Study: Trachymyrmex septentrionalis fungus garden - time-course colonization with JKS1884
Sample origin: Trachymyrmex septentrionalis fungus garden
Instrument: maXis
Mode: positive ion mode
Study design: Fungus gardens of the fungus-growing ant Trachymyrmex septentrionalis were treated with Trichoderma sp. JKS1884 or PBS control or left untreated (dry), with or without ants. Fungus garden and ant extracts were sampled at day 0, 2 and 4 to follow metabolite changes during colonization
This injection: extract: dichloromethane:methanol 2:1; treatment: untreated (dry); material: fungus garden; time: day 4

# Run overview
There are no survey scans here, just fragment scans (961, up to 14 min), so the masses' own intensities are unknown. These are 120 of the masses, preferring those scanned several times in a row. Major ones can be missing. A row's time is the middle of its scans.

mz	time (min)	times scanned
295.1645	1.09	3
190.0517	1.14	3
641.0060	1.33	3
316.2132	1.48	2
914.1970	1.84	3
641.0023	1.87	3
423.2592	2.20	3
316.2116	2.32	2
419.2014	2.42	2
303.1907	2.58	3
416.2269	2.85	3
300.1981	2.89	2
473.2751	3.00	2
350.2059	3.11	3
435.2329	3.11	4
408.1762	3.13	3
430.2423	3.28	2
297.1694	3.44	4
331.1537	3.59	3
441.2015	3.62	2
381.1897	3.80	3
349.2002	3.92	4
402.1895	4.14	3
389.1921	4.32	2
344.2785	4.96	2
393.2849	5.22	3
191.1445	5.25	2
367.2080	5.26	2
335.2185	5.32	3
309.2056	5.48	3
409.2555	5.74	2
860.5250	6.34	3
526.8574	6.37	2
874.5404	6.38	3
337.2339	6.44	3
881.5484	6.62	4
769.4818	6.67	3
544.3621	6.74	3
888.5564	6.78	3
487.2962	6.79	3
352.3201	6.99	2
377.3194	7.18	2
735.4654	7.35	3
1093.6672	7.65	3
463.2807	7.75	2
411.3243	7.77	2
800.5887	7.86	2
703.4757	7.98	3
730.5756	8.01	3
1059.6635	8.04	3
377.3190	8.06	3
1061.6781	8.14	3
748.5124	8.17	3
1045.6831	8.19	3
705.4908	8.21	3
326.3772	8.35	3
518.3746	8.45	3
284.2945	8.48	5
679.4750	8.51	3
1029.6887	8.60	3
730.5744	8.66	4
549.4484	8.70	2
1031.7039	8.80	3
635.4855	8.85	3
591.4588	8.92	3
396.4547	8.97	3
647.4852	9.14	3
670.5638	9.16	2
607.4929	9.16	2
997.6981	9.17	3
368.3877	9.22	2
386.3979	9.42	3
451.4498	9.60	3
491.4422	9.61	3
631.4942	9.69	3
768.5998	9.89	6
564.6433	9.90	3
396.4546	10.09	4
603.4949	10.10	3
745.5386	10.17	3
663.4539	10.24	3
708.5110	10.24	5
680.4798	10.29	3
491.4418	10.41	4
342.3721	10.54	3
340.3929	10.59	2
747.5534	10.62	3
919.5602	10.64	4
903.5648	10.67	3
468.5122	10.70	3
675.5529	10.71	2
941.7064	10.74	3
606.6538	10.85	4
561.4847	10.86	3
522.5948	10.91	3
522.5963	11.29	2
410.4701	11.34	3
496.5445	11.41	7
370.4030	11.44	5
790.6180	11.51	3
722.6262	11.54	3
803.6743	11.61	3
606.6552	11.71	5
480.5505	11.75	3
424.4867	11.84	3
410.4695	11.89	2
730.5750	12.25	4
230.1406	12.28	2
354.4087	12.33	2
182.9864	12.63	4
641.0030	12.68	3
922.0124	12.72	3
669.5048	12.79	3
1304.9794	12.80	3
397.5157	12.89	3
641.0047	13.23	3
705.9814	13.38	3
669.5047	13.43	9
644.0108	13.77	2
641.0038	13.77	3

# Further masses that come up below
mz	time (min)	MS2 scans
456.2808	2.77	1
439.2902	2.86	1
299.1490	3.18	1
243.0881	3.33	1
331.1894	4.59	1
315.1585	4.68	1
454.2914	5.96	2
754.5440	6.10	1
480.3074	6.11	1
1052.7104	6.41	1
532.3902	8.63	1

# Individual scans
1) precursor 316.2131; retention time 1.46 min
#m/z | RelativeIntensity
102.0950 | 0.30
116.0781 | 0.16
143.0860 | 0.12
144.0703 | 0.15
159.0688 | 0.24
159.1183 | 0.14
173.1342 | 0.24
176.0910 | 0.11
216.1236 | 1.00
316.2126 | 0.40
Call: Tentatively COC(=O)CCC(=O)OCCN1C(C)(C)CC(O)CC1(C)C (C16H29NO5, [M+H]+). This scan alone may not settle the call.
Possible structures for C16H29NO5 [M+H]+ (probability):
- COC(=O)CCC(=O)OCCN1C(C)(C)CC(O)CC1(C)C 0.61
- C=C(CC(=O)OC)OOCCN1C(C)(C)CC(O)CC1(C)C 0.03
- none of these 0.36
Assigned peaks:
- m/z 143.0860 C11H11+
- m/z 159.0688 C10H9NO+•
- m/z 159.1183 C12H15+
- m/z 173.1342 C13H17+
- m/z 216.1236 C10H18NO4+
- m/z 316.2126 C16H30NO5+ (precursor)

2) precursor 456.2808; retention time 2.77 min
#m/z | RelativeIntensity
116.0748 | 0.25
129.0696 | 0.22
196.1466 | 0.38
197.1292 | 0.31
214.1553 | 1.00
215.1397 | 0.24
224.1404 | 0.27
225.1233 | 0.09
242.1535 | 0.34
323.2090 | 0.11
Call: [M+H]+ of C21H37N5O6; a weak lead is Gln-Leu-Val-Pro, CC(C)CC(NC(=O)C(N)CCC(N)=O)C(=O)NC(C(=O)N1CCCC1C(=O)O)C(C)C or something close to it. Likely class: Carboxylic acids and derivatives.
Possible structures for C21H37N5O6 [M+H]+ (probability):
- Gln-Leu-Val-Pro, CC(C)CC(NC(=O)C(N)CCC(N)=O)C(=O)NC(C(=O)N1CCCC1C(=O)O)C(C)C 0.23
- CCC(C)C(NC(=O)C(N)CCC(N)=O)C(=O)NC(C(=O)N1CCCC1C(=O)O)C(C)C (in silico) 0.06
- none of these 0.71
Assigned peaks:
- m/z 129.0696 C10H9+
- m/z 197.1292 C10H17N2O2+
- m/z 214.1553 C10H20N3O2+
- m/z 215.1397 C10H19N2O3+
- m/z 224.1404 C11H18N3O2+
- m/z 323.2090 C16H27N4O3+

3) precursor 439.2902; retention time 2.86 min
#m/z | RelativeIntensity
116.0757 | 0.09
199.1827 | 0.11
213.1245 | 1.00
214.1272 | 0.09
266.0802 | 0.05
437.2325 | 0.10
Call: [M+H]+ of C22H38N4O5; a weak lead is CCC(C)C(N)C(=O)NC(CC(C)C)C(=O)N1CCCC1C(=O)N1CCCC1C(=O)O or something close to it. Likely class: Polypeptides.
Possible structures for C22H38N4O5 [M+H]+ (probability):
- CCC(C)C(N)C(=O)NC(CC(C)C)C(=O)N1CCCC1C(=O)N1CCCC1C(=O)O 0.15
- CCC(C)C(NC(=O)C(N)CC(C)C)C(=O)N1CCCC1C(=O)N1CCCC1C(=O)O (in silico) 0.06
- CC(C)CC(N)C(=O)NC(CC(C)C)C(=O)N1CCCC1C(=O)N1CCCC1C(=O)O (in silico) 0.05
- CCC(C)C(N)C(=O)NC(C(=O)N1CCCC1C(=O)N1CCCC1C(=O)O)C(C)CC (in silico) 0.04
- none of these 0.70
Assigned peaks:
- m/z 199.1827 C11H23N2O+
- m/z 213.1245 C10H17N2O3+

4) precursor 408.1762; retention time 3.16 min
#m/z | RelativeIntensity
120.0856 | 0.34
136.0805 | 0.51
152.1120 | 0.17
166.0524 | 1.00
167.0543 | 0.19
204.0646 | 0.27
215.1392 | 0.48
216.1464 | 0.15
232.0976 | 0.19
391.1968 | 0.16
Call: Likely formula C19H25N3O7 ([M+H]+, ion C19H26N3O7+). Likely class: Carboxylic acids and derivatives. This scan alone may not settle the call.
Assigned peaks:
- m/z 166.0524 C11H6N2+•
- m/z 215.1392 C10H19N2O3+
- m/z 232.0976 C13H14NO3+

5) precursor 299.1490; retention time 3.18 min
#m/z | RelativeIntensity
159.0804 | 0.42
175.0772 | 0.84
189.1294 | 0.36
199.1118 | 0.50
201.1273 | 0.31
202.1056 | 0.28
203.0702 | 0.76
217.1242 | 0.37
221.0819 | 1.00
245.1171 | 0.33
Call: [M+H]+ of C15H22O6; a weak lead is Hydroheptilidic-acid, CC(C)C1CCC2(O)COC(=O)C2C1C=C(CO)C(=O)O or something close to it. Likely class: Prenol lipids.
Possible structures for C15H22O6 [M+H]+ (probability):
- Hydroheptilidic-acid, CC(C)C1CCC2(O)COC(=O)C2C1C=C(CO)C(=O)O 0.35
- CC(C)C1CCC(O)(CO)C2C(=O)OCC(C(=O)O)=CC12 0.11
- C=C(C(=O)O)C(O)C1C(C(C)C)CCC2(O)COC(=O)C12 0.04
- none of these 0.50
Assigned peaks:
- m/z 159.0804 C11H11O+
- m/z 189.1294 C13H17O+
- m/z 199.1118 C14H15O+
- m/z 201.1273 C14H17O+
- m/z 203.0702 C12H11O3+
- m/z 217.1242 C14H17O2+
- m/z 221.0819 C12H13O4+
- m/z 245.1171 C15H17O3+ (loss of 3 H2O)

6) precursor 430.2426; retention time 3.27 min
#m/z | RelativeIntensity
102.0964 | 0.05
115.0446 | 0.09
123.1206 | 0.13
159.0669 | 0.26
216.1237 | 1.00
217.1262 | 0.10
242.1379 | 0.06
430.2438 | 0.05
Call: Tentatively COC(=O)CCC(=O)OCCN1C(C)(C)CC(OC(=O)CCC(=O)OC)CC1(C)C (C21H35NO8, [M+H]+). This scan alone may not settle the call.
Possible structures for C21H35NO8 [M+H]+ (probability):
- COC(=O)CCC(=O)OCCN1C(C)(C)CC(OC(=O)CCC(=O)OC)CC1(C)C 0.61
- none of these 0.39
Assigned peaks:
- m/z 159.0669 C7H11O4+
- m/z 216.1237 C10H18NO4+
- m/z 430.2438 C21H36NO8+ (precursor)

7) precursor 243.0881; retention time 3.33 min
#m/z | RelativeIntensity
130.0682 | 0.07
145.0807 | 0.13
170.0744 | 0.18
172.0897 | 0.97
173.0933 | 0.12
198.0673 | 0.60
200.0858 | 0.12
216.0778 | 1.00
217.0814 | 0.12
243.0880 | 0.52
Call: C12H10N4O2, seen as [M+H]+. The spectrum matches lumichrome, Cc1cc2nc3nc(O)nc(O)c3nc2cc1C (MSI level 2). Belongs to Pteridines and derivatives.
Assigned peaks:
- m/z 198.0673 C11H8N3O+ (loss of CH3NO)
- m/z 216.0778 C11H10N3O2+ (loss of HCN)
- m/z 243.0880 C12H11N4O2+ (precursor)

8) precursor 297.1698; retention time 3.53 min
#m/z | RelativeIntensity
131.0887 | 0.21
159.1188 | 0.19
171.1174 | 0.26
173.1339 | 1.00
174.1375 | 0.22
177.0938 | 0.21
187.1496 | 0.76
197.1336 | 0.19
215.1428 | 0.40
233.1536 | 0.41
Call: Likely formula C16H24O5 ([M+H]+, ion C16H25O5+).
Possible structures for C16H24O5 [M+H]+ (probability):
- Asperolide C, CC1(C(=O)O)CCCC2(C)C3CC(=O)OC3(CO)CCC12 0.07
- C=C1C(O)CC2C(C)(C(=O)O)CCCC2(C)C1CC(=O)O 0.04
- none of these 0.89
Assigned peaks:
- m/z 171.1174 C13H15+
- m/z 173.1339 C13H17+
- m/z 187.1496 C14H19+
- m/z 197.1336 C15H17+
- m/z 215.1428 C15H19O+
- m/z 233.1536 C15H21O2+ (loss of CH2O2 + H2O)

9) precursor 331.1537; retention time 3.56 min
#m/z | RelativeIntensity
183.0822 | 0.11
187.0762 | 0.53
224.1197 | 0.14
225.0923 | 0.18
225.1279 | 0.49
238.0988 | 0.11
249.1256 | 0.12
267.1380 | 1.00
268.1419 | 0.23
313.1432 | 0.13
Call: Likely formula C19H22O5 ([M+H]+, ion C19H23O5+).
Assigned peaks:
- m/z 183.0822 C13H11O+
- m/z 187.0762 C12H11O2+
- m/z 224.1197 C16H16O+•
- m/z 225.0923 C15H13O2+
- m/z 225.1279 C16H17O+
- m/z 238.0988 C16H14O2+•
- m/z 267.1380 C18H19O2+ (loss of CH2O2 + H2O)
- m/z 313.1432 C19H21O4+ (loss of H2O)

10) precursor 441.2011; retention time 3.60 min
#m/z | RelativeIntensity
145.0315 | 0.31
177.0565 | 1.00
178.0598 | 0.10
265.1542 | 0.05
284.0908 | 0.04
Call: C24H28N2O6, seen as [M+H]+; assigned to Diferuloyl putrescine, COc1cc(C=CC(=O)NCCCCNC(=O)C=Cc2ccc(O)c(OC)c2)ccc1O. Likely class: Cinnamic acids and derivatives.
Possible structures for C24H28N2O6 [M+H]+ (probability):
- Diferuloyl putrescine, COc1cc(C=CC(=O)NCCCCNC(=O)C=Cc2ccc(O)c(OC)c2)ccc1O 0.94
- none of these 0.06
Assigned peaks:
- m/z 177.0565 C10H9O3+ feruloyl acylium

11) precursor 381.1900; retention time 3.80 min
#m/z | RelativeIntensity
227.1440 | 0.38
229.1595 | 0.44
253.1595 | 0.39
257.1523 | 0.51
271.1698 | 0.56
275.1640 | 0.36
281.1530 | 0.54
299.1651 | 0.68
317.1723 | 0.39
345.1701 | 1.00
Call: Likely formula C20H28O7 ([M+H]+, ion C20H29O7+).
Assigned peaks:
- m/z 227.1440 C16H19O+
- m/z 229.1595 C16H21O+
- m/z 253.1595 C18H21O+
- m/z 271.1698 C18H23O2+
- m/z 275.1640 C17H23O3+
- m/z 299.1651 C19H23O3+
- m/z 345.1701 C20H25O5+ (loss of 2 H2O)

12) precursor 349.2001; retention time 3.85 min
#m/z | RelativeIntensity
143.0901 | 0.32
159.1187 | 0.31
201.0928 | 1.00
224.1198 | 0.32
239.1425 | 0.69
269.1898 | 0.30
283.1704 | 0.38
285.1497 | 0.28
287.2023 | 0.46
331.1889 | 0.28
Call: Likely formula C20H28O5 ([M+H]+, ion C20H29O5+).

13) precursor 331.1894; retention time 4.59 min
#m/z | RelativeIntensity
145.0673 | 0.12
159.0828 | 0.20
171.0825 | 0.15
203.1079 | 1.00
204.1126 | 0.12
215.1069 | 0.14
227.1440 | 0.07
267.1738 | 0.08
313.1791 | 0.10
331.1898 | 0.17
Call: Likely 15-Hydroxy-7-oxodehydroabietic acid, CC(C)(O)c1ccc2c(c1)C(=O)CC1C(C)(C(=O)O)CCCC21C or a close isomer (C20H26O4, [M+H]+). Likely class: Prenol lipids.
Possible structures for C20H26O4 [M+H]+ (probability):
- 15-Hydroxy-7-oxodehydroabietic acid, CC(C)(O)c1ccc2c(c1)C(=O)CC1C(C)(C(=O)O)CCCC21C 0.32
- none of these 0.68
Assigned peaks:
- m/z 203.1079 C13H15O2+
- m/z 215.1069 C14H15O2+
- m/z 227.1440 C16H19O+
- m/z 331.1898 C20H27O4+ (precursor)

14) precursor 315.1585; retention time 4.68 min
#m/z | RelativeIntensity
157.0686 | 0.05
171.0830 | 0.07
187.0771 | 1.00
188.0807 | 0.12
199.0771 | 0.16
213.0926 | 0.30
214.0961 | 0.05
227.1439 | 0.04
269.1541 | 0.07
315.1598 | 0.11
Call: Tentatively CC(=O)c1ccc2c(c1)C(=O)CC1C(C)(C(=O)O)CCCC21C (C19H22O4, [M+H]+). Likely class: Prenol lipids.
Possible structures for C19H22O4 [M+H]+ (probability):
- CC(=O)c1ccc2c(c1)C(=O)CC1C(C)(C(=O)O)CCCC21C 0.60
- none of these 0.40
Assigned peaks:
- m/z 187.0771 C12H11O2+
- m/z 199.0771 C13H11O2+
- m/z 213.0926 C14H13O2+
- m/z 227.1439 C16H19O+ (loss of C3H4O3)
- m/z 269.1541 C18H21O2+ (loss of CH2O2)
- m/z 315.1598 C19H23O4+ (precursor)

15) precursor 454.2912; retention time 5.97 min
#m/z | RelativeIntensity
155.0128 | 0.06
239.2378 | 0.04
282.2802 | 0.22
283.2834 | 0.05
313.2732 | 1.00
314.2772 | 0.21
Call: [M+H]+ of LPE 16:0, C21H44NO7P (rule-based lipid annotation). Branching and the place of the chain on the backbone are not determined.
Assigned peaks:
- m/z 239.2378 C16H31O+
- m/z 282.2802 C18H36NO+
- m/z 313.2732 C19H37O3+

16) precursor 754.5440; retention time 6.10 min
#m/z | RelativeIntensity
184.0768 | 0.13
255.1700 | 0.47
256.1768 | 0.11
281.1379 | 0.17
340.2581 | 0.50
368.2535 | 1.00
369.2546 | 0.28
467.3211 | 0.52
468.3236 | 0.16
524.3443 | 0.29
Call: [M+H]+ of C38H71N7O8; a weak lead is Hypocrin NPDG C, CCCCCCCC(=O)NC(C)(C)C(=O)NCC(=O)NC(CC(C)C)C(=O)NC(C)(C)C(=O)NCC(=O)NC(C(=O)NC(CO)CC(C)C)C(C)CC or something close to it. Likely class: Polypeptides.
Assigned peaks:
- m/z 184.0768 C12H10NO+
- m/z 256.1768 C11H22N5O2+
- m/z 340.2581 C13H34N5O5+
- m/z 368.2535 C14H34N5O6+
- m/z 467.3211 C19H43N6O7+

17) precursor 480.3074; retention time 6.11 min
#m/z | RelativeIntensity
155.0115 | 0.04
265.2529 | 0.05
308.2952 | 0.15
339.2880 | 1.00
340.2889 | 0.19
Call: Lipid: LPE 18:1 (C23H46NO7P, [M+H]+).
Assigned peaks:
- m/z 155.0115 C3H8O5P+
- m/z 265.2529 C18H33O+
- m/z 308.2952 C20H38NO+

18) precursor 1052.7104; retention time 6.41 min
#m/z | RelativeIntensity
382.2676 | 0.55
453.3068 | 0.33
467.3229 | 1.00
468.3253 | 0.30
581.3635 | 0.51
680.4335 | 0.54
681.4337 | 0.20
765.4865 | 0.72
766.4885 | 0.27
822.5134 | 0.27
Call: [M+H]+ of C51H93N11O12; a weak lead is CCCCCCCC(=O)NC(C)(CC)C(=O)NCC(=O)NC(C(=O)NC(C)(C)C(=O)NCC(=O)NCC(=O)NC(C(=O)NC(C)(C)C(=O)NCC(=O)NC(C(=O)NC(CO)CC(C)C)C(C)CC)C(C)C)C(C)C or something close to it. Likely class: Polypeptides.
Possible structures for C51H93N11O12 [M+H]+ (probability):
- CCCCCCCC(=O)NC(C)(CC)C(=O)NCC(=O)NC(C(=O)NC(C)(C)C(=O)NCC(=O)NCC(=O)NC(C(=O)NC(C)(C)C(=O)NCC(=O)NC(C(=O)NC(CO)CC(C)C)C(C)CC)C(C)C)C(C)C 0.31
- Hypocrin NPDG G, CCCCCCCC(=O)NC(C)(C)C(=O)NCC(=O)NC(CC(C)C)C(=O)NC(C)(C)C(=O)NCC(=O)NCC(=O)NC(C(=O)NC(C)(C)C(=O)NCC(=O)NC(C(=O)NC(CO)CC(C)C)C(C)CC)C(C)C 0.04
- none of these 0.65

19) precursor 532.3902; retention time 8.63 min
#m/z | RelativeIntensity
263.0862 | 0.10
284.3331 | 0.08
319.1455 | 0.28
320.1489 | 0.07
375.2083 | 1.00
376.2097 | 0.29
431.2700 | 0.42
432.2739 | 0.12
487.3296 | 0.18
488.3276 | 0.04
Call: Likely Irgafos 38, CCOP(Oc1c(C)cc(C(C)(C)C)cc1C(C)(C)C)Oc1c(C)cc(C(C)(C)C)cc1C(C)(C)C (C32H51O3P, [M+NH4]+). This scan alone may not settle the call.
Possible structures for C32H51O3P [M+NH4]+ (probability):
- Irgafos 38, CCOP(Oc1c(C)cc(C(C)(C)C)cc1C(C)(C)C)Oc1c(C)cc(C(C)(C)C)cc1C(C)(C)C 0.77
- none of these 0.23
Assigned peaks:
- m/z 284.3331 C19H42N+
- m/z 319.1455 C18H24O3P+
- m/z 375.2083 C22H32O3P+

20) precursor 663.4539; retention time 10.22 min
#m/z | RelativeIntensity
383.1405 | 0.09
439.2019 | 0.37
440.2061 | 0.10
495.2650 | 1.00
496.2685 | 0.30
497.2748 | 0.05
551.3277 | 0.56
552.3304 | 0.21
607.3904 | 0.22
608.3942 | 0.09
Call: Tris(2,4-di-tert-butylphenyl)phosphate, C42H63O4P, [M+H]+, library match (level 2). SMILES O(c1ccc(C(C)(C)C)cc1C(C)(C)C)P(=O)(Oc1ccc(C(C)(C)C)cc1C(C)(C)C)Oc1ccc(C(C)(C)C)cc1C(C)(C)C Regioisomers cannot be ruled out by MS2. Compound class: Organic acids and derivatives > Organic phosphoric acids and derivatives.
Assigned peaks:
- m/z 383.1405 C22H24O4P+
- m/z 551.3277 C34H48O4P+
- m/z 607.3904 C38H56O4P+ (loss of C4H8)

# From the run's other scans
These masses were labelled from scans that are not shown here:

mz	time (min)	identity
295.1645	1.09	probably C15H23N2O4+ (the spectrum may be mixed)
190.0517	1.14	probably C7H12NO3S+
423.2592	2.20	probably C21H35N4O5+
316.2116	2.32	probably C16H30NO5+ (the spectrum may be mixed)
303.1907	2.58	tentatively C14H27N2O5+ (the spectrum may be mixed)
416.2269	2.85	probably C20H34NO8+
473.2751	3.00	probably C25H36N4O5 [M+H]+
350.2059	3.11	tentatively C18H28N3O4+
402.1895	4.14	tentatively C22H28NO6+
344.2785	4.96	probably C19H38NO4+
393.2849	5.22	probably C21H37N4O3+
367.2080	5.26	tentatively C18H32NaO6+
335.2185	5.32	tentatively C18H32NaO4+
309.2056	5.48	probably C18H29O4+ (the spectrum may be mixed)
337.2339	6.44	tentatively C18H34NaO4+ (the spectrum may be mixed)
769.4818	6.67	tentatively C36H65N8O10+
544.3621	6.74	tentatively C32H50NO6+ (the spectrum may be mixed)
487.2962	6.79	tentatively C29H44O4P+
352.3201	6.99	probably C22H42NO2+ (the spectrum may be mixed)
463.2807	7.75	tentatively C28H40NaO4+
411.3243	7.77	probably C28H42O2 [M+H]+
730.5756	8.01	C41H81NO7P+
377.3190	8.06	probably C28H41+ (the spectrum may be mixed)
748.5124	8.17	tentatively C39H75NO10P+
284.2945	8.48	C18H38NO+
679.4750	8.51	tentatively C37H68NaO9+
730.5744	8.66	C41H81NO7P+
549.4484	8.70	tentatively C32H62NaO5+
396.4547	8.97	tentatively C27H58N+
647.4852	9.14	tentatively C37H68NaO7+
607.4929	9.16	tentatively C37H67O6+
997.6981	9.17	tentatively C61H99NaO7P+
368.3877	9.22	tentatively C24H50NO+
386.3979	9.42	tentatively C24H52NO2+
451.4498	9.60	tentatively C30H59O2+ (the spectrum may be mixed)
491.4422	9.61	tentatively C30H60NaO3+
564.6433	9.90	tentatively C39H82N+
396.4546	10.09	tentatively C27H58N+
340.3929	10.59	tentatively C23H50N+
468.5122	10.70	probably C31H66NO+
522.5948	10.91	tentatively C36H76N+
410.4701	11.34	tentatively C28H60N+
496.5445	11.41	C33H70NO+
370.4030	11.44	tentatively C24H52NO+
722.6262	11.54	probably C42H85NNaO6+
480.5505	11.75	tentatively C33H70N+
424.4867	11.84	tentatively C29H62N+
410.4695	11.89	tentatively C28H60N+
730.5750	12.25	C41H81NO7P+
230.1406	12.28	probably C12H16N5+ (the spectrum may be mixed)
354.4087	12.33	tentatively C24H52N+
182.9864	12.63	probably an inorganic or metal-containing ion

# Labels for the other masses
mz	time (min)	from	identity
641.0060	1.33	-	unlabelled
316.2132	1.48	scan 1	tentatively COC(=O)CCC(=O)OCCN1C(C)(C)CC(O)CC1(C)C, C16H29NO5 [M+H]+, usually a lab contaminant
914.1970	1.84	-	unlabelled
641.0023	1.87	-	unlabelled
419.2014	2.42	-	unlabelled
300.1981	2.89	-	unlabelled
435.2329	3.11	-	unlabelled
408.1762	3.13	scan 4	probably C19H25N3O7 [M+H]+
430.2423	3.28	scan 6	tentatively COC(=O)CCC(=O)OCCN1C(C)(C)CC(OC(=O)CCC(=O)OC)CC1(C)C, C21H35NO8 [M+H]+, usually a lab contaminant
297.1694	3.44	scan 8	probably C16H24O5 [M+H]+
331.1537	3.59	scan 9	probably C19H22O5 [M+H]+
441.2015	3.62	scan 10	Diferuloyl putrescine, C24H28N2O6 [M+H]+
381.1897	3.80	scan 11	probably C20H28O7 [M+H]+
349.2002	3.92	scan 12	probably C20H28O5 [M+H]+
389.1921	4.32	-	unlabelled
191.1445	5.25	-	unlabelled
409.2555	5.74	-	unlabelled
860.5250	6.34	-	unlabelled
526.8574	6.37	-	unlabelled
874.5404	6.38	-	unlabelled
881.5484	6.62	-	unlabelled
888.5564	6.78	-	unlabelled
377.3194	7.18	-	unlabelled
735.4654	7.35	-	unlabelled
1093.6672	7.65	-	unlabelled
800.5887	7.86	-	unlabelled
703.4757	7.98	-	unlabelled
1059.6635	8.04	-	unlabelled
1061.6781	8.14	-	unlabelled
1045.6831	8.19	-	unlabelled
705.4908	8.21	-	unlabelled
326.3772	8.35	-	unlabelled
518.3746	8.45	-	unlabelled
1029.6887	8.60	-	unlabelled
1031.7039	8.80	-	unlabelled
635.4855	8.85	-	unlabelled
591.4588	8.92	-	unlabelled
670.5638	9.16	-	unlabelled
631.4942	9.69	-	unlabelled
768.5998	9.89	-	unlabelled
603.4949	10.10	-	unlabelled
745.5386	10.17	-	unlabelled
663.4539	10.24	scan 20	putatively Tris(2,4-di-tert-butylphenyl)phosphate, C42H63O4P [M+H]+, usually a lab contaminant
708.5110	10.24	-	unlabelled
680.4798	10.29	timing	probably [M+NH4]+ of the molecule that gives 663.4539 (putatively Tris(2,4-di-tert-butylphenyl)phosphate), usually a lab contaminant
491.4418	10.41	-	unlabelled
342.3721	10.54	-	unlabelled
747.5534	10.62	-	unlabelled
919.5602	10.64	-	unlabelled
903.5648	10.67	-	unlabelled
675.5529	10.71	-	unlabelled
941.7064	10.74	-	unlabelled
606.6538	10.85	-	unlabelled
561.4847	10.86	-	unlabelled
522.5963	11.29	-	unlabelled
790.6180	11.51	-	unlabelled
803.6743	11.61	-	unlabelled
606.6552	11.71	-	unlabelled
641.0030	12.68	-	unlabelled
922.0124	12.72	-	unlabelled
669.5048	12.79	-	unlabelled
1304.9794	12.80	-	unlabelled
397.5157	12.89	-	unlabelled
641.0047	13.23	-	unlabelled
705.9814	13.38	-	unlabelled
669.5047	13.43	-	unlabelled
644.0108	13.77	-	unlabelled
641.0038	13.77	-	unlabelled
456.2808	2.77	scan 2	tentatively Gln-Leu-Val-Pro or an isomer, C21H37N5O6 [M+H]+
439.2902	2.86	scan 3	tentatively CCC(C)C(N)C(=O)NC(CC(C)C)C(=O)N1CCCC1C(=O)N1CCCC1C(=O)O or an isomer, C22H38N4O5 [M+H]+
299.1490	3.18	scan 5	tentatively Hydroheptilidic-acid or an isomer, C15H22O6 [M+H]+
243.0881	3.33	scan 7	putatively lumichrome, C12H10N4O2 [M+H]+
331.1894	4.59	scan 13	likely 15-Hydroxy-7-oxodehydroabietic acid or an isomer, C20H26O4 [M+H]+
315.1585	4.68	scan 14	tentatively CC(=O)c1ccc2c(c1)C(=O)CC1C(C)(C(=O)O)CCCC21C, C19H22O4 [M+H]+
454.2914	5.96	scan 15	LPE 16:0, C21H44NO7P [M+H]+
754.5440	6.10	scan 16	tentatively Hypocrin NPDG C or an isomer, C38H71N7O8 [M+H]+
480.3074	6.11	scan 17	LPE 18:1, C23H46NO7P [M+H]+
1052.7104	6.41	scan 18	tentatively CCCCCCCC(=O)NC(C)(CC)C(=O)NCC(=O)NC(C(=O)NC(C)(C)C(=O)NCC(=O)NCC(=O)NC(C(=O)NC(C)(C)C(=O)NCC(=O)NC(C(=O)NC(CO)CC(C)C)C(C)CC)C(C)C)C(C)C or an isomer, C51H93N11O12 [M+H]+
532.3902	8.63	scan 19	likely Irgafos 38, C32H51O3P [M+NH4]+, usually a lab contaminant

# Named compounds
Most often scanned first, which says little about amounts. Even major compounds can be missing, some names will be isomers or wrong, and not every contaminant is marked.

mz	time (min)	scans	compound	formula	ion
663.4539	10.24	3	putatively Tris(2,4-di-tert-butylphenyl)phosphate, usually a lab contaminant	C42H63O4P	[M+H]+
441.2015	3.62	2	Diferuloyl putrescine	C24H28N2O6	[M+H]+
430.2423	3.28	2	tentatively COC(=O)CCC(=O)OCCN1C(C)(C)CC(OC(=O)CCC(=O)OC)CC1(C)C, usually a lab contaminant	C21H35NO8	[M+H]+
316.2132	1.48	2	tentatively COC(=O)CCC(=O)OCCN1C(C)(C)CC(O)CC1(C)C, usually a lab contaminant	C16H29NO5	[M+H]+
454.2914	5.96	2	LPE 16:0	C21H44NO7P	[M+H]+
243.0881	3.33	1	putatively lumichrome	C12H10N4O2	[M+H]+
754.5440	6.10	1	tentatively Hypocrin NPDG C or an isomer	C38H71N7O8	[M+H]+
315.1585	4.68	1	tentatively CC(=O)c1ccc2c(c1)C(=O)CC1C(C)(C(=O)O)CCCC21C	C19H22O4	[M+H]+
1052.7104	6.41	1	tentatively CCCCCCCC(=O)NC(C)(CC)C(=O)NCC(=O)NC(C(=O)NC(C)(C)C(=O)NCC(=O)NCC(=O)NC(C(=O)NC(C)(C)C(=O)NCC(=O)NC(C(=O)NC(CO)CC(C)C)C(C)CC)C(C)C)C(C)C or an isomer	C51H93N11O12	[M+H]+
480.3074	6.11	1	LPE 18:1	C23H46NO7P	[M+H]+
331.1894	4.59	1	likely 15-Hydroxy-7-oxodehydroabietic acid or an isomer	C20H26O4	[M+H]+
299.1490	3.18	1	tentatively Hydroheptilidic-acid or an isomer	C15H22O6	[M+H]+
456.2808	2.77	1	tentatively Gln-Leu-Val-Pro or an isomer	C21H37N5O6	[M+H]+
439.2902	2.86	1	tentatively CCC(C)C(N)C(=O)NC(CC(C)C)C(=O)N1CCCC1C(=O)N1CCCC1C(=O)O or an isomer	C22H38N4O5	[M+H]+
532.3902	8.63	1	likely Irgafos 38, usually a lab contaminant	C32H51O3P	[M+NH4]+